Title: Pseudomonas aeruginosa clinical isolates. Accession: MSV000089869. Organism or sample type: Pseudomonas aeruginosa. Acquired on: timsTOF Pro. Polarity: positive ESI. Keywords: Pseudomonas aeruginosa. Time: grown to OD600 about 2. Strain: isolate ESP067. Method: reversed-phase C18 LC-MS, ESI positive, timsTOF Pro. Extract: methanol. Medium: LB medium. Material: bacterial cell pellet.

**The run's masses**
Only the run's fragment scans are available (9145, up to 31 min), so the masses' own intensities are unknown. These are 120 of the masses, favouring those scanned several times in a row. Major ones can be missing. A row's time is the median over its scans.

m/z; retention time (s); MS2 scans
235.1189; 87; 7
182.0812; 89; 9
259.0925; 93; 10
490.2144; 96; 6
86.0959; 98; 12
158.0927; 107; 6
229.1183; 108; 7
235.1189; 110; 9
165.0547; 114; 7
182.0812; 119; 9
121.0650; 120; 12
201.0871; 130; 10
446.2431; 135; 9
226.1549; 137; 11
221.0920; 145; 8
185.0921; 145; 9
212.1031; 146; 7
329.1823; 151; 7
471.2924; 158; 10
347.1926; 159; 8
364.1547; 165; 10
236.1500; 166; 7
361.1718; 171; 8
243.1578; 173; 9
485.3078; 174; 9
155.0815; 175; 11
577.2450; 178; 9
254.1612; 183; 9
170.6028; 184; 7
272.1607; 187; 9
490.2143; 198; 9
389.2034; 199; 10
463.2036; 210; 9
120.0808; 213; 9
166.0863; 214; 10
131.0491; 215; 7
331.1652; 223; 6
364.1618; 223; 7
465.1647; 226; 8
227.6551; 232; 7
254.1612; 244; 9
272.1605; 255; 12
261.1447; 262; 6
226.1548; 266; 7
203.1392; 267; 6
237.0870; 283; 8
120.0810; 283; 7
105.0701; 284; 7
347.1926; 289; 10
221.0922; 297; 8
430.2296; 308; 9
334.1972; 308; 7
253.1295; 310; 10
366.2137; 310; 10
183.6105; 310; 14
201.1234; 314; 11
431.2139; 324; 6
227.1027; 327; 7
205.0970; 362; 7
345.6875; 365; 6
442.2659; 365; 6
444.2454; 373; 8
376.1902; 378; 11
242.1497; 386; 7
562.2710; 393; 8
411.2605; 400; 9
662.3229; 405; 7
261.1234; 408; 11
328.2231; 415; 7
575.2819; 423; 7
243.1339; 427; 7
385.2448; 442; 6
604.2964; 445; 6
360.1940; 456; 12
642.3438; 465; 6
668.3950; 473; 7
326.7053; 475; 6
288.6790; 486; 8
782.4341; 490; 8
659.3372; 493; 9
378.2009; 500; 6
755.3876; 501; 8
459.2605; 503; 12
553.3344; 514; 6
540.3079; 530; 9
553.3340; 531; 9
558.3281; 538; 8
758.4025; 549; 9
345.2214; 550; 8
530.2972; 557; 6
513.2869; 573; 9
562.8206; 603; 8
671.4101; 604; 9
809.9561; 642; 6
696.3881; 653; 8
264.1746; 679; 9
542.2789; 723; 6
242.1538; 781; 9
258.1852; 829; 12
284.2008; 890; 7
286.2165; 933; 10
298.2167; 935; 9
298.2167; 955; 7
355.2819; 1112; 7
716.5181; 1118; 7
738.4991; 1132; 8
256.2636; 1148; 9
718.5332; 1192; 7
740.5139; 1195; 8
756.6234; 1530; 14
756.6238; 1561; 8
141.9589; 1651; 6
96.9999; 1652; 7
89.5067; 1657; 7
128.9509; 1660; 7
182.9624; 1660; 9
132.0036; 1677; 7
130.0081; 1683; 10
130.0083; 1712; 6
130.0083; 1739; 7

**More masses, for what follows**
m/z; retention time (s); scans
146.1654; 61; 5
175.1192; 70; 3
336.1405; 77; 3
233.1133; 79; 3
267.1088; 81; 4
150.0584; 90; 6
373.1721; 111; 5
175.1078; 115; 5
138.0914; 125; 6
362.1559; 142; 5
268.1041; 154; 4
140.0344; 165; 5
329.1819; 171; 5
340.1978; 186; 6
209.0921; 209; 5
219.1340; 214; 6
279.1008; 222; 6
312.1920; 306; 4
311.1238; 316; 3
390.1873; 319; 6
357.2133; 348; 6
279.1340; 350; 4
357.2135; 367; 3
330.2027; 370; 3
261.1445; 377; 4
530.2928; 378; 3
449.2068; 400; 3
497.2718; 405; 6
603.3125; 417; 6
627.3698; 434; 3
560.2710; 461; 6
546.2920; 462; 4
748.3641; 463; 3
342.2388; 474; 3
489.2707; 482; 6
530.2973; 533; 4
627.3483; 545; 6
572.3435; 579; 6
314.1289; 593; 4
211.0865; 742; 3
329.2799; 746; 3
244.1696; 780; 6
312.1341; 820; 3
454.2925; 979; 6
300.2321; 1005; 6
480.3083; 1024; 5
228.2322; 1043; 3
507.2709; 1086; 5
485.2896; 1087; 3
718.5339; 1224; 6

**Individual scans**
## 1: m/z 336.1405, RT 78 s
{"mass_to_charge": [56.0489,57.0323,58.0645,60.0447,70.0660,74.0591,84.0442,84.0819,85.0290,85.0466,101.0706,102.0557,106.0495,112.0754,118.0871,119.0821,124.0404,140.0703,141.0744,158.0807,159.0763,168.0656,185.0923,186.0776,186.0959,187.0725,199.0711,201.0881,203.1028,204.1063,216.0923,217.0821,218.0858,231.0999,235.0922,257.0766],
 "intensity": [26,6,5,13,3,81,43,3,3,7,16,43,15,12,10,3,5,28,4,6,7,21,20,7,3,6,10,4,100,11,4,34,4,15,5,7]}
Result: [M+H]+ of C12H21N3O8; a weak lead is Thr-Glu-Ser, CC(O)C(N)C(=O)NC(CCC(=O)O)C(=O)NC(CO)C(=O)O or something close to it. (p = 0.52). Likely class: Polypeptides.
Annotated peaks: 56.0489 C3H6N+ | 58.0645 C3H8N+ | 60.0447 C2H6NO+ | 84.0442 C4H6NO+ | 101.0706 C4H9N2O+ | 102.0557 C4H8NO2+ | 106.0495 C3H8NO3+ | 112.0754 C6H10NO+ | 118.0871 C5H12NO2+ | 124.0404 C6H6NO2+ | 140.0703 C7H10NO2+ | 158.0807 C7H12NO3+ | 159.0763 C6H11N2O3+ | 168.0656 C8H10NO3+ | 185.0923 C8H13N2O3+ | 199.0711 C8H11N2O4+ | 203.1028 C8H15N2O4+ | 217.0821 C8H13N2O5+ | 235.0922 C8H15N2O6+ | 257.0766 C10H13N2O6+
Chance of each structure for C12H21N3O8 [M+H]+: Thr-Glu-Ser, CC(O)C(N)C(=O)NC(CCC(=O)O)C(=O)NC(CO)C(=O)O: 38% | other: 62%

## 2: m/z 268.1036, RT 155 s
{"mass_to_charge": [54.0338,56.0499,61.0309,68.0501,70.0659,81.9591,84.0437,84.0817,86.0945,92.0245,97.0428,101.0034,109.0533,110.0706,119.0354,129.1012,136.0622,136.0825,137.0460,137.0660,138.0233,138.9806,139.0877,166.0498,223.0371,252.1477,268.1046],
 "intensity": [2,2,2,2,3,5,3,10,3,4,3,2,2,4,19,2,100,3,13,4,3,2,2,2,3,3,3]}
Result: [M+H]+ of C10H13N5O4; best candidate, uncertain: Adenosine, Nc1ncnc2c1ncn2C1OC(CO)C(O)C1O. (p = 0.66). Likely class: Purine nucleosides.
Annotated peaks: 84.0817 C5H10N+ | 119.0354 C5H3N4+ | 136.0622 C5H6N5+ | 137.0460 C5H5N4O+ | 268.1046 precursor
Chance of each structure for C10H13N5O4 [M+H]+: Adenosine, Nc1ncnc2c1ncn2C1OC(CO)C(O)C1O: 66% | other: 34%

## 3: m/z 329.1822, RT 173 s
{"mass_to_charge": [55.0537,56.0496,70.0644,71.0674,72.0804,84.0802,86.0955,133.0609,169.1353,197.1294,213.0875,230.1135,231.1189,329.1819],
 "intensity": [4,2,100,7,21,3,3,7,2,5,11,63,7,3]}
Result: [M+H]+ of C14H24N4O5; a weak lead is Val-Pro-Asn, CC(C)C(N)C(=O)N1CCCC1C(=O)NC(CC(N)=O)C(=O)O or something close to it. (p = 0.52).
Annotated peaks: 70.0644 C4H8N+ | 72.0804 C4H10N+ | 133.0609 C4H9N2O3+ | 197.1294 C10H17N2O2+ | 213.0875 C9H13N2O4+ | 230.1135 C9H16N3O4+ | 329.1819 precursor

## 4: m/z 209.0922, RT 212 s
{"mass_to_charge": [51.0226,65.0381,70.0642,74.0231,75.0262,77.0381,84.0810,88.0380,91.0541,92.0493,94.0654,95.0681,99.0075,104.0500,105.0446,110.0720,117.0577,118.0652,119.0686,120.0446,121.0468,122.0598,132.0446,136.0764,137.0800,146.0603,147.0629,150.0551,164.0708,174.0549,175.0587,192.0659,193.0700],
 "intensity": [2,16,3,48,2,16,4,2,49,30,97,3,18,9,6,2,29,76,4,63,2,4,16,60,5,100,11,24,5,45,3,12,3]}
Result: Putatively Kynurenine (C10H12N2O3, [M+H]+): Nc1ccccc1C(=O)CC(N)C(=O)O Isomers are not excluded.
Annotated peaks: 51.0226 C4H3+ | 65.0381 C5H5+ | 74.0231 C2H4NO2+ | 77.0381 C6H5+ phenyl | 91.0541 C7H7+ | 92.0493 C6H6N+ (*c1ccccc1N) | 94.0654 C6H8N+ (*c1ccccc1N) | 99.0075 C4H3O3+ | 104.0500 C7H6N+ | 117.0577 C8H7N+• | 118.0652 C8H8N+ | 120.0446 C7H6NO+ (*C(=O)c1ccccc1N) | 122.0598 C7H8NO+ (*C(=O)c1ccccc1N) | 132.0446 C8H6NO+ | 136.0764 C8H10NO+ (*CC(=O)c1ccccc1N) | 146.0603 C9H8NO+ | 150.0551 C8H8NO2+ | 174.0549 C10H8NO2+ | 192.0659 C10H10NO3+

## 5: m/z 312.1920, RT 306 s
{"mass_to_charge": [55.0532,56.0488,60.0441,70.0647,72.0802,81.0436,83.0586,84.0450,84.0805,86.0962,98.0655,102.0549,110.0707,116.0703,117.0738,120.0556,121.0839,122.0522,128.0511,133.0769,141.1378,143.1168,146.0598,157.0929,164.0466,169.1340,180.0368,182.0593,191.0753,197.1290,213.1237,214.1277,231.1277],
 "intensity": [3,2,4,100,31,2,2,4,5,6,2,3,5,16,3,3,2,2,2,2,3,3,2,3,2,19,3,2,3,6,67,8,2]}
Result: Level 3: C15H25N3O4 | [M+H]+ | Val-pro-pro or isomer | CC(C)C(N)C(=O)N1CCCC1C(=O)N1CCCC1C(=O)O.
Annotated peaks: 70.0647 C4H8N+ | 72.0802 C4H10N+ | 116.0703 C5H10NO2+ | 169.1340 C9H17N2O+ | 197.1290 C10H17N2O2+ | 213.1237 C10H17N2O3+

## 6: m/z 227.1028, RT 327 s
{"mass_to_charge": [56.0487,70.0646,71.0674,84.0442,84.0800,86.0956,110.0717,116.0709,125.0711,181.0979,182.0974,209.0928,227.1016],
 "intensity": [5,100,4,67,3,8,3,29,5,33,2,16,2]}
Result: Putatively PyroGlu-Pro (C10H14N2O4, [M+H]+): C1CC(=O)NC1C(=O)N1CCCC1C(=O)O.
Annotated peaks: 56.0487 C3H6N+ | 70.0646 C4H8N+ pyrrolinium (proline/pyrrolidine immonium) | 84.0442 C4H6NO+ (*C1CCC(=O)N1) | 84.0800 C5H10N+ | 86.0956 C5H12N+ | 116.0709 C5H10NO2+ | 125.0711 C6H9N2O+ | 181.0979 C9H13N2O2+ | 209.0928 C10H13N2O3+ | 227.1016 precursor

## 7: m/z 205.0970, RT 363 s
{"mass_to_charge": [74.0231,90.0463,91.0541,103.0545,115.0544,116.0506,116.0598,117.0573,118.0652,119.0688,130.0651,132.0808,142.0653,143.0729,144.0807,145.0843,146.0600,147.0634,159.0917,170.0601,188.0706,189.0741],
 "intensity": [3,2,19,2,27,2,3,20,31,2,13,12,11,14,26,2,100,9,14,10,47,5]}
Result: [M+H]+, C11H12N2O2, NC(Cc1c[nH]c2ccccc12)C(=O)O, Tryptophan [level 2]. Belongs to Indoles and derivatives.
Annotated peaks: 91.0541 C7H7+ | 115.0544 C9H7+ | 117.0573 C8H7N+• | 118.0652 C8H8N+ (*c1c[nH]c2ccccc12) | 130.0651 C9H8N+ indolylmethyl (quinolinium) | 132.0808 C9H10N+ (*Cc1c[nH]c2ccccc12) | 142.0653 C10H8N+ | 143.0729 C10H9N+• | 144.0807 C10H10N+ | 146.0600 C9H8NO+ | 159.0917 C10H11N2+ tryptophan immonium | 170.0601 C11H8NO+ | 188.0706 C11H10NO2+

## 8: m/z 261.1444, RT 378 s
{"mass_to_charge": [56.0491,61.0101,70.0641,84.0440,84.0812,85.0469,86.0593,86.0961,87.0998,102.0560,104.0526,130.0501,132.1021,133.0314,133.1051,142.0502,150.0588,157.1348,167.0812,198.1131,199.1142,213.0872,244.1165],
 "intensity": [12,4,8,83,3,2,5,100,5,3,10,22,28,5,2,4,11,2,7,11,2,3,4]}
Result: [M+H]+ of C11H20N2O5; a weak lead is gamma-Glutamylleucine, CC(C)CC(NC(=O)CCC(N)C(=O)O)C(=O)O or something close to it. (p = 0.56). Likely class: Carboxylic acids and derivatives.
Annotated peaks: 56.0491 C3H6N+ | 84.0440 C4H6NO+ | 86.0593 C4H8NO+ | 86.0961 C5H12N+ | 130.0501 C5H8NO3+ | 132.1021 C6H14NO2+ | 142.0502 C6H8NO3+ | 167.0812 C8H11N2O2+ | 198.1131 C10H16NO3+

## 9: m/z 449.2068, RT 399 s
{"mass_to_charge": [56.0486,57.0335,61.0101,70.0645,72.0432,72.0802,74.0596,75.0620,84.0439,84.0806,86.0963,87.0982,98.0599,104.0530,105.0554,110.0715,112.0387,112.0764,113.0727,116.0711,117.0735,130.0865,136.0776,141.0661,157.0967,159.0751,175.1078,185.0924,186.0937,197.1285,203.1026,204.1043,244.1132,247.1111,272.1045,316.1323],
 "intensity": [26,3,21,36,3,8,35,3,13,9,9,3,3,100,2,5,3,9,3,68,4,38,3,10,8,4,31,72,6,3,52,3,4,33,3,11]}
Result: [M+H]+ of C18H32N4O7S; a weak lead is CSCCC(NC(=O)C(NC(=O)C(N)C(C)O)C(C)O)C(=O)N1CCCC1C(=O)O or something close to it. (p = 0.54). Likely class: Carboxylic acids and derivatives.
Annotated peaks: 56.0486 C3H6N+ | 61.0101 C2H5S+ | 70.0645 C4H8N+ | 72.0802 C4H10N+ | 74.0596 C3H8NO+ | 84.0439 C4H6NO+ | 84.0806 C5H10N+ | 86.0963 C5H12N+ | 104.0530 C4H10NS+ | 110.0715 C5H8N3+ | 112.0764 C6H10NO+ | 116.0711 C5H10NO2+ | 130.0865 C6H12NO2+ | 141.0661 C6H9N2O2+ | 157.0967 C7H13N2O2+ | 175.1078 C7H15N2O3+ | 185.0924 C8H13N2O3+ | 203.1026 C8H15N2O4+ | 247.1111 C10H19N2O3S+ | 316.1323 C13H22N3O4S+

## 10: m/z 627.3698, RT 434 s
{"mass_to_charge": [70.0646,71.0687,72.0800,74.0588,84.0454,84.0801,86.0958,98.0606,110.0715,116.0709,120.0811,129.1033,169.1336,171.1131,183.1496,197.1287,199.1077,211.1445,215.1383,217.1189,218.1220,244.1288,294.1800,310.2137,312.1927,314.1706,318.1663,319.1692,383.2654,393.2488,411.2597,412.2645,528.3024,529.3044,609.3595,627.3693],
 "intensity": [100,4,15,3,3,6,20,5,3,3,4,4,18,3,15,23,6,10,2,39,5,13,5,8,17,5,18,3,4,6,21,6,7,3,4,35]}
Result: [M+H]+ of C29H50N6O9; a weak lead is CCC(C)C(NC(=O)C1CCCN1C(=O)C(N)C(C)C)C(=O)NC(C(=O)N1CCCC1C(=O)NC(C(=O)O)C(C)O)C(C)O or something close to it. (p = 0.52). Likely class: Polypeptides.
Annotated peaks: 70.0646 C4H8N+ | 72.0800 C4H10N+ | 84.0801 C5H10N+ | 86.0958 C5H12N+ | 98.0606 C5H8NO+ | 169.1336 C9H17N2O+ | 183.1496 C10H19N2O+ | 197.1287 C10H17N2O2+ | 199.1077 C9H15N2O3+ | 211.1445 C11H19N2O2+ | 244.1288 C10H18N3O4+ | 310.2137 C16H28N3O3+ | 312.1927 C15H26N3O4+ | 314.1706 C14H24N3O5+ | 318.1663 C13H24N3O6+ | 528.3024 C24H42N5O8+ | 627.3693 precursor
Chance of each structure for C29H50N6O9 [M+H]+: CCC(C)C(NC(=O)C1CCCN1C(=O)C(N)C(C)C)C(=O)NC(C(=O)N1CCCC1C(=O)NC(C(=O)O)C(C)O)C(C)O: 12% | CC(C)CC(NC(=O)C1CCCN1C(=O)C(N)C(C)C)C(=O)NC(C(=O)N1CCCC1C(=O)NC(C(=O)O)C(C)O)C(C)O (in silico): 3% | other: 85%

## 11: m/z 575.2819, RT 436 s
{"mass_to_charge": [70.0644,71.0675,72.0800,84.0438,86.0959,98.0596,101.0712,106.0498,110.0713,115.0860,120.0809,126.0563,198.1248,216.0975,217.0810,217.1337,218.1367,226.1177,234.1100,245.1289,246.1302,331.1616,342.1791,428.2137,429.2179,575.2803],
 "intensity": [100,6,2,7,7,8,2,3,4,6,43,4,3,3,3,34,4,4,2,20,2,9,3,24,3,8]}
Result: [M+H]+ of C27H38N6O8; probably NC(=O)CCC(NC(=O)C1CCCN1C(=O)C1CCCN1C(=O)C(N)Cc1ccccc1)C(=O)NC(CO)C(=O)O or a near isomer. (p = 0.73). Likely class: Polypeptides.
Annotated peaks: 70.0644 C4H8N+ | 84.0438 C4H6NO+ | 86.0959 C5H12N+ | 98.0596 C5H8NO+ | 115.0860 C5H11N2O+ | 120.0809 C8H10N+ | 217.1337 C13H17N2O+ | 245.1289 C14H17N2O2+ | 331.1616 C13H23N4O6+ | 428.2137 C18H30N5O7+ | 575.2803 precursor

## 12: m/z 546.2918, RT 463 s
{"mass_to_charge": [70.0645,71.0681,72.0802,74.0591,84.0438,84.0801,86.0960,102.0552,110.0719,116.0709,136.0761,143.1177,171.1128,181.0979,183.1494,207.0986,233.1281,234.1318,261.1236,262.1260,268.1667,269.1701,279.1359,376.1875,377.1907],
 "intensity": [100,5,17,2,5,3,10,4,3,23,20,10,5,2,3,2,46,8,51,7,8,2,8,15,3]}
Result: [M+H]+ of C27H39N5O7; a weak lead is CC(N)C(=O)NC(C(=O)N1CCCC1C(=O)NC(Cc1ccc(O)cc1)C(=O)N1CCCC1C(=O)O)C(C)C or something close to it. (p = 0.56).
Annotated peaks: 70.0645 C4H8N+ | 72.0802 C4H10N+ | 84.0438 C4H6NO+ | 86.0960 C5H12N+ | 116.0709 C5H10NO2+ | 136.0761 C8H10NO+ | 143.1177 C7H15N2O+ | 171.1128 C8H15N2O2+ | 233.1281 C13H17N2O2+ | 261.1236 C14H17N2O3+ | 376.1875 C19H26N3O5+

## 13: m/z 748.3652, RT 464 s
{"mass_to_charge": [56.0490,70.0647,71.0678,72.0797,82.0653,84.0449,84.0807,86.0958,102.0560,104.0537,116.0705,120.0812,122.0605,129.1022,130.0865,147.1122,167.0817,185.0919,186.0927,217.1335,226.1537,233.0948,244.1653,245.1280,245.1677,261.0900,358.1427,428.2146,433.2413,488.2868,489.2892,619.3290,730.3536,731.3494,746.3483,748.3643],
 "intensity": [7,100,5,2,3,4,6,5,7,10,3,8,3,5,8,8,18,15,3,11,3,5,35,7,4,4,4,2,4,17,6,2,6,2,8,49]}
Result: [M+H]+ of C35H53N7O9S; probably CSCCC(NC(=O)C(N)CCC(=O)O)C(=O)N1CCCC1C(=O)NC(Cc1ccccc1)C(=O)N1CCCC1C(=O)NC(CCCCN)C(=O)O or a near isomer. (p = 0.72).
Annotated peaks: 56.0490 C3H6N+ | 70.0647 C4H8N+ | 84.0449 C4H6NO+ | 84.0807 C5H10N+ | 86.0958 C5H12N+ | 102.0560 C4H8NO2+ | 104.0537 C4H10NS+ | 120.0812 C8H10N+ | 129.1022 C6H13N2O+ | 130.0865 C6H12NO2+ | 147.1122 C6H15N2O2+ | 167.0817 C8H11N2O2+ | 185.0919 C8H13N2O3+ | 217.1335 C13H17N2O+ | 244.1653 C11H22N3O3+ | 245.1280 C14H17N2O2+ | 261.0900 C10H17N2O4S+ | 748.3643 precursor

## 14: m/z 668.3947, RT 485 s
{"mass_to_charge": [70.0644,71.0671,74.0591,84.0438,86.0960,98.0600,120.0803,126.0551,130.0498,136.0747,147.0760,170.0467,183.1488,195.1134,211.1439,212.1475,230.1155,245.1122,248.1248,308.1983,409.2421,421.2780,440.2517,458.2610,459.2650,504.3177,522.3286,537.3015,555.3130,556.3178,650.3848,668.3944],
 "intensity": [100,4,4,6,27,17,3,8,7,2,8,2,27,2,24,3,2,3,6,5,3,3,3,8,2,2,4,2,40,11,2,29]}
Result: [M+H]+ of C31H53N7O9; a weak lead is CCC(C)C(N)C(=O)N1CCCC1C(=O)N1CCCC1C(=O)NC(CC(C)C)C(=O)NC(C(=O)NC(CCC(N)=O)C(=O)O)C(C)O or something close to it. (p = 0.52).
Annotated peaks: 70.0644 C4H8N+ | 84.0438 C4H6NO+ | 86.0960 C5H12N+ | 98.0600 C5H8NO+ | 126.0551 C6H8NO2+ | 130.0498 C5H8NO3+ | 147.0760 C5H11N2O3+ | 183.1488 C10H19N2O+ | 211.1439 C11H19N2O2+ | 458.2610 C20H36N5O7+ | 555.3130 C25H43N6O8+ | 668.3944 precursor
Chance of each structure for C31H53N7O9 [M+H]+: CCC(C)C(N)C(=O)N1CCCC1C(=O)N1CCCC1C(=O)NC(CC(C)C)C(=O)NC(C(=O)NC(CCC(N)=O)C(=O)O)C(C)O: 20% | other: 80%

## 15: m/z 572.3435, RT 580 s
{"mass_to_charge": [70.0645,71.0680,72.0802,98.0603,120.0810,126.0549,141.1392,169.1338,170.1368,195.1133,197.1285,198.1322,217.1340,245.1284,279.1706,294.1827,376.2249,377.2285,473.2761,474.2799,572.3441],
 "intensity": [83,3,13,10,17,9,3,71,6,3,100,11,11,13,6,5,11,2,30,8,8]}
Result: [M+H]+ of C30H45N5O6; a weak lead is CC(C)CC(NC(=O)C(Cc1ccccc1)NC(=O)C1CCCN1C(=O)C1CCCN1C(=O)C(N)C(C)C)C(=O)O or something close to it. (p = 0.61). Likely class: Polypeptides.
Annotated peaks: 70.0645 C4H8N+ | 72.0802 C4H10N+ | 98.0603 C5H8NO+ | 120.0810 C8H10N+ | 126.0549 C6H8NO2+ | 169.1338 C9H17N2O+ | 197.1285 C10H17N2O2+ | 217.1340 C13H17N2O+ | 245.1284 C14H17N2O2+ | 279.1706 C15H23N2O3+ | 473.2761 C25H37N4O5+ | 572.3441 precursor

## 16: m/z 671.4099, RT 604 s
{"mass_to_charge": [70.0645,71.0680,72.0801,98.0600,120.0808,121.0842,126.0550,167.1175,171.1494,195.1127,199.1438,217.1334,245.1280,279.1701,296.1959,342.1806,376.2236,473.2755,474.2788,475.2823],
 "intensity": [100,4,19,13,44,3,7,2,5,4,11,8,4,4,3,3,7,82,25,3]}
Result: [M+H]+ of C35H54N6O7; a weak lead is CC(C)CC(NC(=O)C(Cc1ccccc1)NC(=O)C1CCCN1C(=O)C1CCCN1C(=O)C(NC(=O)C(N)C(C)C)C(C)C)C(=O)O or something close to it. (p = 0.59).
Annotated peaks: 70.0645 C4H8N+ | 72.0801 C4H10N+ | 98.0600 C5H8NO+ | 120.0808 C8H10N+ | 126.0550 C6H8NO2+ | 171.1494 C9H19N2O+ | 195.1127 C10H15N2O2+ | 199.1438 C10H19N2O2+ | 217.1334 C13H17N2O+ | 279.1701 C15H23N2O3+ | 376.2236 C20H30N3O4+ | 473.2755 C25H37N4O5+

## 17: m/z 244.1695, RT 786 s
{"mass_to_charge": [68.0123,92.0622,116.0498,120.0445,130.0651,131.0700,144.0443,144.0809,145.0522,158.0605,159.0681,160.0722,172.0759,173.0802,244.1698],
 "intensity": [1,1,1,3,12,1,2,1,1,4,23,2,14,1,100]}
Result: [M+H]+, C16H21NO, CCCCCCCc1cc(=O)c2ccccc2[nH]1, HHQ [level 2].
Annotated peaks: 68.0123 C3H2NO+ | 116.0498 C8H6N+ | 120.0445 C7H6NO+ | 130.0651 C9H8N+ | 144.0443 C9H6NO+ (*c1cc(=O)c2ccccc2[nH]1) | 158.0605 C10H8NO+ (*Cc1cc(=O)c2ccccc2[nH]1) | 159.0681 C10H9NO+• | 172.0759 C11H10NO+ (*CCc1cc(=O)c2ccccc2[nH]1) | 244.1698 precursor

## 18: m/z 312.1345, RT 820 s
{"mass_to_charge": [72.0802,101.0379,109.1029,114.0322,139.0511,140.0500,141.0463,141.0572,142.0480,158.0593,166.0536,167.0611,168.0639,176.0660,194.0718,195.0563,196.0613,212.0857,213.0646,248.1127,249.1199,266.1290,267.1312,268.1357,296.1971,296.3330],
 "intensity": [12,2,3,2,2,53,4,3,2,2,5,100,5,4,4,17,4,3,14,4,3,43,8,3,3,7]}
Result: [M+H]+ of C17H17N3O3; best candidate, uncertain: CC(C)C(NC(=O)c1cc2c(cn1)[nH]c1ccccc12)C(=O)O. (p = 0.52).
Annotated peaks: 72.0802 C4H10N+ | 140.0500 C10H6N+ | 167.0611 C11H7N2+ | 194.0718 C12H8N3+ | 195.0563 C12H7N2O+ | 266.1290 C16H16N3O+
Chance of each structure for C17H17N3O3 [M+H]+: CC(C)C(NC(=O)c1cc2c(cn1)[nH]c1ccccc12)C(=O)O: 52% | other: 48%

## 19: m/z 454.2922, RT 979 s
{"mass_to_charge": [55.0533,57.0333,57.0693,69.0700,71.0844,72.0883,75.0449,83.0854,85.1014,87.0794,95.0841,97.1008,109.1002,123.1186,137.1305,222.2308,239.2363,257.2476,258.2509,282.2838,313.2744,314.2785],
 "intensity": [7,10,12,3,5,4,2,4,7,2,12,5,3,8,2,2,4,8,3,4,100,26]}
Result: Lipid: LPE 16:0 (C21H44NO7P, [M+H]+). The spectrum gives chain length, not branching or attachment site.
Annotated peaks: 55.0533 C4H7+ | 57.0333 C3H5O+ | 57.0693 C4H9+ | 85.1014 C6H13+ | 97.1008 C7H13+ | 239.2363 C16H31O+ | 257.2476 C16H33O2+ | 313.2744 C19H37O3+

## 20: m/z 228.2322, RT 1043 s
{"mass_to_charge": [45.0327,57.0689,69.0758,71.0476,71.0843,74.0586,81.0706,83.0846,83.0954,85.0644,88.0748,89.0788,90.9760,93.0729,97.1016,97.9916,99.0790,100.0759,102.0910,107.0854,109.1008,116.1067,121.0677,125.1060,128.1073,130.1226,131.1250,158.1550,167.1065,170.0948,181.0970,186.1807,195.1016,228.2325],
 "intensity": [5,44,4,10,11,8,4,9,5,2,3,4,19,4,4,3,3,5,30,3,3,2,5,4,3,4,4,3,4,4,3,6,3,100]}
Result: [M+H]+ of C14H29NO; a weak lead is Tetradecanamide, CCCCCCCCCCCCCC(N)=O or something close to it. (p = 0.57).
Annotated peaks: 45.0327 C2H5O+ | 57.0689 C4H9+ | 81.0706 C6H9+ | 83.0846 C6H11+ | 85.0644 C5H9O+ | 88.0748 C4H10NO+ | 97.1016 C7H13+ | 100.0759 C5H10NO+ | 102.0910 C5H12NO+ | 107.0854 C8H11+ | 109.1008 C8H13+ | 116.1067 C6H14NO+ | 128.1073 C7H14NO+ | 130.1226 C7H16NO+ | 158.1550 C9H20NO+ | 228.2325 precursor

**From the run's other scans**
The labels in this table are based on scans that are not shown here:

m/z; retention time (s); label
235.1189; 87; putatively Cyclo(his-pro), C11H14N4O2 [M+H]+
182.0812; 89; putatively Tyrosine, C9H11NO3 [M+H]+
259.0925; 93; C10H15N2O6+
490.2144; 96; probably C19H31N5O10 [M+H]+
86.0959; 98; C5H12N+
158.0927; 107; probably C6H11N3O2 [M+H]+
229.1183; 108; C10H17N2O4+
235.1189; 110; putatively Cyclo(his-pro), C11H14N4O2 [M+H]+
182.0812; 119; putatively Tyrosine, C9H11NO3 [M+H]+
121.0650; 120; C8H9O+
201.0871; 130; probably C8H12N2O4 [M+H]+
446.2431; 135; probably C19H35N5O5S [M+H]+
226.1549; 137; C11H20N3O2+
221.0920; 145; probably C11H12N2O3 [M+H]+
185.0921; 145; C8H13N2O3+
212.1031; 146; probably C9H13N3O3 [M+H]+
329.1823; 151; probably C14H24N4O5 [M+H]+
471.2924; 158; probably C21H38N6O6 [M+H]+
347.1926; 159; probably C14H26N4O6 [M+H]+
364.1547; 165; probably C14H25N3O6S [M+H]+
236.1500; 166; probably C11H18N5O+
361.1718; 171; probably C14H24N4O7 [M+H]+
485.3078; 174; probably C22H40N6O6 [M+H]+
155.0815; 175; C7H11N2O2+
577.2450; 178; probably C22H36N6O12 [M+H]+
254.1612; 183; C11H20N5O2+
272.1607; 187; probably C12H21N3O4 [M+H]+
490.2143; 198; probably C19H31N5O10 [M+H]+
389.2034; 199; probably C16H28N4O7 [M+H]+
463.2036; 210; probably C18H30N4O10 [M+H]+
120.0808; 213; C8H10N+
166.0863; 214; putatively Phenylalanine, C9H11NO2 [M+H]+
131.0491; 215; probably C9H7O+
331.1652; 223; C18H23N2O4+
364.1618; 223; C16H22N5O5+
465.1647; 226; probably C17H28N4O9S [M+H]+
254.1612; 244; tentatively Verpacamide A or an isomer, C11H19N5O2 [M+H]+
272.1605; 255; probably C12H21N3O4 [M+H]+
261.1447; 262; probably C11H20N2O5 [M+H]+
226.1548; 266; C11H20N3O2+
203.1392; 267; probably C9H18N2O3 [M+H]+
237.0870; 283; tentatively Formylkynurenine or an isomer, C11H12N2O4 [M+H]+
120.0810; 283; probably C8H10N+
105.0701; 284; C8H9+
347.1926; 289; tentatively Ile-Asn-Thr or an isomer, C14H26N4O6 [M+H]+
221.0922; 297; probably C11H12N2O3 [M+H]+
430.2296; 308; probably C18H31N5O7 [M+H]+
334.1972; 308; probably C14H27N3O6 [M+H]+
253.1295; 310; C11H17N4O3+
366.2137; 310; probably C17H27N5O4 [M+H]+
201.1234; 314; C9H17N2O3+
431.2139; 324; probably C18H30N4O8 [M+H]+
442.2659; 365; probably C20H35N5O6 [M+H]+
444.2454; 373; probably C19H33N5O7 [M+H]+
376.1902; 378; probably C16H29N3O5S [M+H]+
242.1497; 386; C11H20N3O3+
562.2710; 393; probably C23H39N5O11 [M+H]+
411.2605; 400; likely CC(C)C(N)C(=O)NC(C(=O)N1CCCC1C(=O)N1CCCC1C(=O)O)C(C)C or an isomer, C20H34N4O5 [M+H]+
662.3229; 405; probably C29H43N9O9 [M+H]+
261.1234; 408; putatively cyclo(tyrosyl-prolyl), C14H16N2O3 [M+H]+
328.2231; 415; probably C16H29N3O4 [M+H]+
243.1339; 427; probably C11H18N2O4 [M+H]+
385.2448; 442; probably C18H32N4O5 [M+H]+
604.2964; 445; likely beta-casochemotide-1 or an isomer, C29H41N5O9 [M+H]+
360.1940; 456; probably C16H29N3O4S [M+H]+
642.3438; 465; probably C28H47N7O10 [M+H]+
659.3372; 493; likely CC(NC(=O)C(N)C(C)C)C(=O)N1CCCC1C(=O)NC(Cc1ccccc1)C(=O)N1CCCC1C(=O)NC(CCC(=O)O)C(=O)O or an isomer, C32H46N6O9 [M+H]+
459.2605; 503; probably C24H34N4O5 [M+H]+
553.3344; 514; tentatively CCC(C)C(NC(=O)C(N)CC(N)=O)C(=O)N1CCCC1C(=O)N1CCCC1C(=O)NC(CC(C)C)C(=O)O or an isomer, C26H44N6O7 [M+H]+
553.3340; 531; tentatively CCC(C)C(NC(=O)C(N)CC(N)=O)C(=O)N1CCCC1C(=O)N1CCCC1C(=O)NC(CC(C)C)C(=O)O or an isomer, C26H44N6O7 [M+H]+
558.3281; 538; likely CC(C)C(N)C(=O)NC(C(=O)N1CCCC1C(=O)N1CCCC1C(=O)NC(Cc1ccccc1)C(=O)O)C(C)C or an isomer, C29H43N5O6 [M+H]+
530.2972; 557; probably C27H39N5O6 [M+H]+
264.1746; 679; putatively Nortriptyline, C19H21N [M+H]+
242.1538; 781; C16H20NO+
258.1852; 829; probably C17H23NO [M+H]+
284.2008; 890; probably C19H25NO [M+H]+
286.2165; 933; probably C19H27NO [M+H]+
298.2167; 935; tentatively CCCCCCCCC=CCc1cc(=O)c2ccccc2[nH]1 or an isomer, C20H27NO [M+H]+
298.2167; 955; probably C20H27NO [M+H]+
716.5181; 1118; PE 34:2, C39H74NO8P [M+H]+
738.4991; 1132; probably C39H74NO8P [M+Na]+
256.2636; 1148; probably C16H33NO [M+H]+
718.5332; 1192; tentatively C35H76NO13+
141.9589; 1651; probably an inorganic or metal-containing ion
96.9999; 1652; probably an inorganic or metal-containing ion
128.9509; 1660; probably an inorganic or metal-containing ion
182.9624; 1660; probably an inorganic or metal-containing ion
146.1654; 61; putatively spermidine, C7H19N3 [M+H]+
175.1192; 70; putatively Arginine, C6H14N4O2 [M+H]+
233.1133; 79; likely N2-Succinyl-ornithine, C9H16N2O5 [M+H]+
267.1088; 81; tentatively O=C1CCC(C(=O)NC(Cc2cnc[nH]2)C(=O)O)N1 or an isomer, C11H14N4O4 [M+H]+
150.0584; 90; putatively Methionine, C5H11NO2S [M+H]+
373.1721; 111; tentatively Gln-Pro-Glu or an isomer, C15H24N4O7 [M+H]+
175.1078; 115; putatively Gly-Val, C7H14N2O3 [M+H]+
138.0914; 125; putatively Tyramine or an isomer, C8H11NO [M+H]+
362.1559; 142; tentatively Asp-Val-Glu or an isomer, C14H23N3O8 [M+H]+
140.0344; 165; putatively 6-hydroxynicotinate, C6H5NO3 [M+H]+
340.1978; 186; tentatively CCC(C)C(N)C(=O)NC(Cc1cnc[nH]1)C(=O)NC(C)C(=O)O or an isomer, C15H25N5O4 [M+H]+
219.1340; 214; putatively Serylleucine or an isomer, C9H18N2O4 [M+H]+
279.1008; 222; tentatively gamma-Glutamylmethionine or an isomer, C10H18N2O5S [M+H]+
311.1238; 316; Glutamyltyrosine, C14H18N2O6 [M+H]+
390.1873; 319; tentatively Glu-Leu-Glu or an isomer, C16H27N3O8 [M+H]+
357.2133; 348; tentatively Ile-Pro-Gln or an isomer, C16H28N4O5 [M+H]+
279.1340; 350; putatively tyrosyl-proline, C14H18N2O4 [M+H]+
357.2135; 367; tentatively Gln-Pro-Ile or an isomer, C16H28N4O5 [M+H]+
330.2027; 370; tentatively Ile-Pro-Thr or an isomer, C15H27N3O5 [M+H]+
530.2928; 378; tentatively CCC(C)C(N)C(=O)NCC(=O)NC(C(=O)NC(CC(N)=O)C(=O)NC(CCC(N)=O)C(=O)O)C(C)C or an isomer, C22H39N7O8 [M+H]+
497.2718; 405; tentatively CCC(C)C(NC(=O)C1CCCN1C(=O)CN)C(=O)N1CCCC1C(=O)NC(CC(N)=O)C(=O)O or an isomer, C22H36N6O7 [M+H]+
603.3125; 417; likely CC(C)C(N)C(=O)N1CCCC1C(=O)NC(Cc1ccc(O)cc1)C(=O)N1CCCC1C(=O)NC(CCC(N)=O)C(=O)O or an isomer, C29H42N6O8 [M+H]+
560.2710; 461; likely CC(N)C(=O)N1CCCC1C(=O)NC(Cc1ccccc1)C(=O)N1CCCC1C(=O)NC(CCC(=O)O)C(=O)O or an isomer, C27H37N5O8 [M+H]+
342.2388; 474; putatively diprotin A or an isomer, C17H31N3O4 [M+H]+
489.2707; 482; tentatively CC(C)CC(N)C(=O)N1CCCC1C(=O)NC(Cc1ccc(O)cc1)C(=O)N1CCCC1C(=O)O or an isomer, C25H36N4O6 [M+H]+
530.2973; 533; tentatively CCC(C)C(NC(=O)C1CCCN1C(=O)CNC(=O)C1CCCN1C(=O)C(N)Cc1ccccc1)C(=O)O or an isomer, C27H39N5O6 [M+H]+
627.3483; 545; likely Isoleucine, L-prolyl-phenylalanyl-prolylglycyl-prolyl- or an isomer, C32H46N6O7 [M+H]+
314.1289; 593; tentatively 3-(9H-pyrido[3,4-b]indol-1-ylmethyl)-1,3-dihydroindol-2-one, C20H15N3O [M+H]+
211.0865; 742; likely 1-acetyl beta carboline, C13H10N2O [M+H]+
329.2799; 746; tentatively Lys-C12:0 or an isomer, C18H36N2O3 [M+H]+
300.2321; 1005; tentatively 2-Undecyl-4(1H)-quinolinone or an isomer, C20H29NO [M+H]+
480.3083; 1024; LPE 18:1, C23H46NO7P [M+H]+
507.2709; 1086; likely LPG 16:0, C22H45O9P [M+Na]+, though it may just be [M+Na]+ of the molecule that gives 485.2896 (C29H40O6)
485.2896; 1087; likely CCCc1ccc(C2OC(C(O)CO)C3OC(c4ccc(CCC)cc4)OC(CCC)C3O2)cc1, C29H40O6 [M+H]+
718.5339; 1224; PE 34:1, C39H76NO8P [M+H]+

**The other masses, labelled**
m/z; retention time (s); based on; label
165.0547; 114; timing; probably [M+H-NH3]+ of the molecule that gives 182.0812 (putatively Tyrosine)
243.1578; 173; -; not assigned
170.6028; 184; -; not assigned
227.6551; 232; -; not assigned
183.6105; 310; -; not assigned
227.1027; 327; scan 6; putatively PyroGlu-Pro, C10H14N2O4 [M+H]+
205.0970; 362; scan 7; putatively Tryptophan, C11H12N2O2 [M+H]+
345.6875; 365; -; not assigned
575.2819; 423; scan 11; likely NC(=O)CCC(NC(=O)C1CCCN1C(=O)C1CCCN1C(=O)C(N)Cc1ccccc1)C(=O)NC(CO)C(=O)O or an isomer, C27H38N6O8 [M+H]+
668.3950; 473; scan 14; tentatively CCC(C)C(N)C(=O)N1CCCC1C(=O)N1CCCC1C(=O)NC(CC(C)C)C(=O)NC(C(=O)NC(CCC(N)=O)C(=O)O)C(C)O or an isomer, C31H53N7O9 [M+H]+
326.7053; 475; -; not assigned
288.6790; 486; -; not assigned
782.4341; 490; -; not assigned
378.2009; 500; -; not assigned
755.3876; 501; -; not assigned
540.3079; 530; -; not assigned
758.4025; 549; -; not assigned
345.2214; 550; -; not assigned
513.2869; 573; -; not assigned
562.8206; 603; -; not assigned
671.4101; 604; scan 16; tentatively CC(C)CC(NC(=O)C(Cc1ccccc1)NC(=O)C1CCCN1C(=O)C1CCCN1C(=O)C(NC(=O)C(N)C(C)C)C(C)C)C(=O)O or an isomer, C35H54N6O7 [M+H]+
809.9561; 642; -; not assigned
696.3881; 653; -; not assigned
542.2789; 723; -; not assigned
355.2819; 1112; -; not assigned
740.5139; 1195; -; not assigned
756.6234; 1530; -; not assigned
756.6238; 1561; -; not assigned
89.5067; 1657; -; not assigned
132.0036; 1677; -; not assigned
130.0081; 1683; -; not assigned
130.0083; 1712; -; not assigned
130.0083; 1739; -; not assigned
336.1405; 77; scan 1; tentatively Thr-Glu-Ser or an isomer, C12H21N3O8 [M+H]+
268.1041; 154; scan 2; tentatively Adenosine, C10H13N5O4 [M+H]+
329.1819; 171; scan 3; tentatively Val-Pro-Asn or an isomer, C14H24N4O5 [M+H]+
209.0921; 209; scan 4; putatively Kynurenine, C10H12N2O3 [M+H]+
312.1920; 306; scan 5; tentatively Val-pro-pro or an isomer, C15H25N3O4 [M+H]+
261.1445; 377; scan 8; tentatively gamma-Glutamylleucine or an isomer, C11H20N2O5 [M+H]+
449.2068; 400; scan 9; tentatively CSCCC(NC(=O)C(NC(=O)C(N)C(C)O)C(C)O)C(=O)N1CCCC1C(=O)O or an isomer, C18H32N4O7S [M+H]+
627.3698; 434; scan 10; tentatively CCC(C)C(NC(=O)C1CCCN1C(=O)C(N)C(C)C)C(=O)NC(C(=O)N1CCCC1C(=O)NC(C(=O)O)C(C)O)C(C)O or an isomer, C29H50N6O9 [M+H]+
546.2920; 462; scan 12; tentatively CC(N)C(=O)NC(C(=O)N1CCCC1C(=O)NC(Cc1ccc(O)cc1)C(=O)N1CCCC1C(=O)O)C(C)C or an isomer, C27H39N5O7 [M+H]+
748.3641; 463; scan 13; likely CSCCC(NC(=O)C(N)CCC(=O)O)C(=O)N1CCCC1C(=O)NC(Cc1ccccc1)C(=O)N1CCCC1C(=O)NC(CCCCN)C(=O)O or an isomer, C35H53N7O9S [M+H]+
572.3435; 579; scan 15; tentatively CC(C)CC(NC(=O)C(Cc1ccccc1)NC(=O)C1CCCN1C(=O)C1CCCN1C(=O)C(N)C(C)C)C(=O)O or an isomer, C30H45N5O6 [M+H]+
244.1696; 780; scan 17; putatively HHQ, C16H21NO [M+H]+
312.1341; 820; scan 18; tentatively CC(C)C(NC(=O)c1cc2c(cn1)[nH]c1ccccc12)C(=O)O, C17H17N3O3 [M+H]+
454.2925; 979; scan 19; LPE 16:0, C21H44NO7P [M+H]+
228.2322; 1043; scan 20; tentatively Tetradecanamide or an isomer, C14H29NO [M+H]+, usually a lab contaminant

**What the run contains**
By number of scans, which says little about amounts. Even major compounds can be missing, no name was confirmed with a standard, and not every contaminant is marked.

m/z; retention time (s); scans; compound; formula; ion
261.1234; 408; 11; putatively cyclo(tyrosyl-prolyl); C14H16N2O3; [M+H]+
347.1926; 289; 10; tentatively Ile-Asn-Thr or an isomer; C14H26N4O6; [M+H]+
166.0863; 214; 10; putatively Phenylalanine; C9H11NO2; [M+H]+
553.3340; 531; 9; tentatively CCC(C)C(NC(=O)C(N)CC(N)=O)C(=O)N1CCCC1C(=O)N1CCCC1C(=O)NC(CC(C)C)C(=O)O or an isomer; C26H44N6O7; [M+H]+
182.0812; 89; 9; putatively Tyrosine; C9H11NO3; [M+H]+
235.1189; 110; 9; putatively Cyclo(his-pro); C11H14N4O2; [M+H]+
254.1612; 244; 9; tentatively Verpacamide A or an isomer; C11H19N5O2; [M+H]+
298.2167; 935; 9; tentatively CCCCCCCCC=CCc1cc(=O)c2ccccc2[nH]1 or an isomer; C20H27NO; [M+H]+
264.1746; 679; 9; putatively Nortriptyline; C19H21N; [M+H]+
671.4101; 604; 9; tentatively CC(C)CC(NC(=O)C(Cc1ccccc1)NC(=O)C1CCCN1C(=O)C1CCCN1C(=O)C(NC(=O)C(N)C(C)C)C(C)C)C(=O)O or an isomer; C35H54N6O7; [M+H]+
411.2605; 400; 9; likely CC(C)C(N)C(=O)NC(C(=O)N1CCCC1C(=O)N1CCCC1C(=O)O)C(C)C or an isomer; C20H34N4O5; [M+H]+
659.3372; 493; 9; likely CC(NC(=O)C(N)C(C)C)C(=O)N1CCCC1C(=O)NC(Cc1ccccc1)C(=O)N1CCCC1C(=O)NC(CCC(=O)O)C(=O)O or an isomer; C32H46N6O9; [M+H]+
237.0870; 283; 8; tentatively Formylkynurenine or an isomer; C11H12N2O4; [M+H]+
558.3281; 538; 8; likely CC(C)C(N)C(=O)NC(C(=O)N1CCCC1C(=O)N1CCCC1C(=O)NC(Cc1ccccc1)C(=O)O)C(C)C or an isomer; C29H43N5O6; [M+H]+
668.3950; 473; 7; tentatively CCC(C)C(N)C(=O)N1CCCC1C(=O)N1CCCC1C(=O)NC(CC(C)C)C(=O)NC(C(=O)NC(CCC(N)=O)C(=O)O)C(C)O or an isomer; C31H53N7O9; [M+H]+
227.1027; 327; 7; putatively PyroGlu-Pro; C10H14N2O4; [M+H]+
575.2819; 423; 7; likely NC(=O)CCC(NC(=O)C1CCCN1C(=O)C1CCCN1C(=O)C(N)Cc1ccccc1)C(=O)NC(CO)C(=O)O or an isomer; C27H38N6O8; [M+H]+
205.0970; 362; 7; putatively Tryptophan; C11H12N2O2; [M+H]+
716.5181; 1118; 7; PE 34:2; C39H74NO8P; [M+H]+
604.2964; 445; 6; likely beta-casochemotide-1 or an isomer; C29H41N5O9; [M+H]+
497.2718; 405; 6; tentatively CCC(C)C(NC(=O)C1CCCN1C(=O)CN)C(=O)N1CCCC1C(=O)NC(CC(N)=O)C(=O)O or an isomer; C22H36N6O7; [M+H]+
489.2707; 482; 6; tentatively CC(C)CC(N)C(=O)N1CCCC1C(=O)NC(Cc1ccc(O)cc1)C(=O)N1CCCC1C(=O)O or an isomer; C25H36N4O6; [M+H]+
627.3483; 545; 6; likely Isoleucine, L-prolyl-phenylalanyl-prolylglycyl-prolyl- or an isomer; C32H46N6O7; [M+H]+
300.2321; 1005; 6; tentatively 2-Undecyl-4(1H)-quinolinone or an isomer; C20H29NO; [M+H]+
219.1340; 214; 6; putatively Serylleucine or an isomer; C9H18N2O4; [M+H]+
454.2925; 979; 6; LPE 16:0; C21H44NO7P; [M+H]+
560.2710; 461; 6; likely CC(N)C(=O)N1CCCC1C(=O)NC(Cc1ccccc1)C(=O)N1CCCC1C(=O)NC(CCC(=O)O)C(=O)O or an isomer; C27H37N5O8; [M+H]+
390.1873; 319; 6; tentatively Glu-Leu-Glu or an isomer; C16H27N3O8; [M+H]+
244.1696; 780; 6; putatively HHQ; C16H21NO; [M+H]+
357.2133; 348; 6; tentatively Ile-Pro-Gln or an isomer; C16H28N4O5; [M+H]+
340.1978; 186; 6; tentatively CCC(C)C(N)C(=O)NC(Cc1cnc[nH]1)C(=O)NC(C)C(=O)O or an isomer; C15H25N5O4; [M+H]+
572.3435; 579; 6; tentatively CC(C)CC(NC(=O)C(Cc1ccccc1)NC(=O)C1CCCN1C(=O)C1CCCN1C(=O)C(N)C(C)C)C(=O)O or an isomer; C30H45N5O6; [M+H]+
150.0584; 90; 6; putatively Methionine; C5H11NO2S; [M+H]+
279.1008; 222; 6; tentatively gamma-Glutamylmethionine or an isomer; C10H18N2O5S; [M+H]+
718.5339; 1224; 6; PE 34:1; C39H76NO8P; [M+H]+
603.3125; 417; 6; likely CC(C)C(N)C(=O)N1CCCC1C(=O)NC(Cc1ccc(O)cc1)C(=O)N1CCCC1C(=O)NC(CCC(N)=O)C(=O)O or an isomer; C29H42N6O8; [M+H]+
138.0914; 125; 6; putatively Tyramine or an isomer; C8H11NO; [M+H]+
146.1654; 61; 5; putatively spermidine; C7H19N3; [M+H]+
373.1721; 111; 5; tentatively Gln-Pro-Glu or an isomer; C15H24N4O7; [M+H]+
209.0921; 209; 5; putatively Kynurenine; C10H12N2O3; [M+H]+
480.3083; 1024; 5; LPE 18:1; C23H46NO7P; [M+H]+
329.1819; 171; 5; tentatively Val-Pro-Asn or an isomer; C14H24N4O5; [M+H]+
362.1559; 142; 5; tentatively Asp-Val-Glu or an isomer; C14H23N3O8; [M+H]+
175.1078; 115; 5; putatively Gly-Val; C7H14N2O3; [M+H]+
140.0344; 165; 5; putatively 6-hydroxynicotinate; C6H5NO3; [M+H]+
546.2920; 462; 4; tentatively CC(N)C(=O)NC(C(=O)N1CCCC1C(=O)NC(Cc1ccc(O)cc1)C(=O)N1CCCC1C(=O)O)C(C)C or an isomer; C27H39N5O7; [M+H]+
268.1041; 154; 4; tentatively Adenosine; C10H13N5O4; [M+H]+
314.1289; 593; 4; tentatively 3-(9H-pyrido[3,4-b]indol-1-ylmethyl)-1,3-dihydroindol-2-one; C20H15N3O; [M+H]+
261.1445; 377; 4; tentatively gamma-Glutamylleucine or an isomer; C11H20N2O5; [M+H]+
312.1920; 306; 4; tentatively Val-pro-pro or an isomer; C15H25N3O4; [M+H]+
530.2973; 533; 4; tentatively CCC(C)C(NC(=O)C1CCCN1C(=O)CNC(=O)C1CCCN1C(=O)C(N)Cc1ccccc1)C(=O)O or an isomer; C27H39N5O6; [M+H]+
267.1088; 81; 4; tentatively O=C1CCC(C(=O)NC(Cc2cnc[nH]2)C(=O)O)N1 or an isomer; C11H14N4O4; [M+H]+
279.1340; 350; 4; putatively tyrosyl-proline; C14H18N2O4; [M+H]+
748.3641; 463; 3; likely CSCCC(NC(=O)C(N)CCC(=O)O)C(=O)N1CCCC1C(=O)NC(Cc1ccccc1)C(=O)N1CCCC1C(=O)NC(CCCCN)C(=O)O or an isomer; C35H53N7O9S; [M+H]+
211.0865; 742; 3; likely 1-acetyl beta carboline; C13H10N2O; [M+H]+
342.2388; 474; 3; putatively diprotin A or an isomer; C17H31N3O4; [M+H]+
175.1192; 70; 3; putatively Arginine; C6H14N4O2; [M+H]+
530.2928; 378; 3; tentatively CCC(C)C(N)C(=O)NCC(=O)NC(C(=O)NC(CC(N)=O)C(=O)NC(CCC(N)=O)C(=O)O)C(C)C or an isomer; C22H39N7O8; [M+H]+
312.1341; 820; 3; tentatively CC(C)C(NC(=O)c1cc2c(cn1)[nH]c1ccccc12)C(=O)O; C17H17N3O3; [M+H]+
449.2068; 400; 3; tentatively CSCCC(NC(=O)C(NC(=O)C(N)C(C)O)C(C)O)C(=O)N1CCCC1C(=O)O or an isomer; C18H32N4O7S; [M+H]+
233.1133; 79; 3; likely N2-Succinyl-ornithine; C9H16N2O5; [M+H]+
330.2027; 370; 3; tentatively Ile-Pro-Thr or an isomer; C15H27N3O5; [M+H]+
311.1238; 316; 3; Glutamyltyrosine; C14H18N2O6; [M+H]+
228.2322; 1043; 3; tentatively Tetradecanamide or an isomer, usually a lab contaminant; C14H29NO; [M+H]+
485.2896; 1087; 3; likely CCCc1ccc(C2OC(C(O)CO)C3OC(c4ccc(CCC)cc4)OC(CCC)C3O2)cc1; C29H40O6; [M+H]+
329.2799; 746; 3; tentatively Lys-C12:0 or an isomer; C18H36N2O3; [M+H]+
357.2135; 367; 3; tentatively Gln-Pro-Ile or an isomer; C16H28N4O5; [M+H]+
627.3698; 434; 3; tentatively CCC(C)C(NC(=O)C1CCCN1C(=O)C(N)C(C)C)C(=O)NC(C(=O)N1CCCC1C(=O)NC(C(=O)O)C(C)O)C(C)O or an isomer; C29H50N6O9; [M+H]+
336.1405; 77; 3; tentatively Thr-Glu-Ser or an isomer; C12H21N3O8; [M+H]+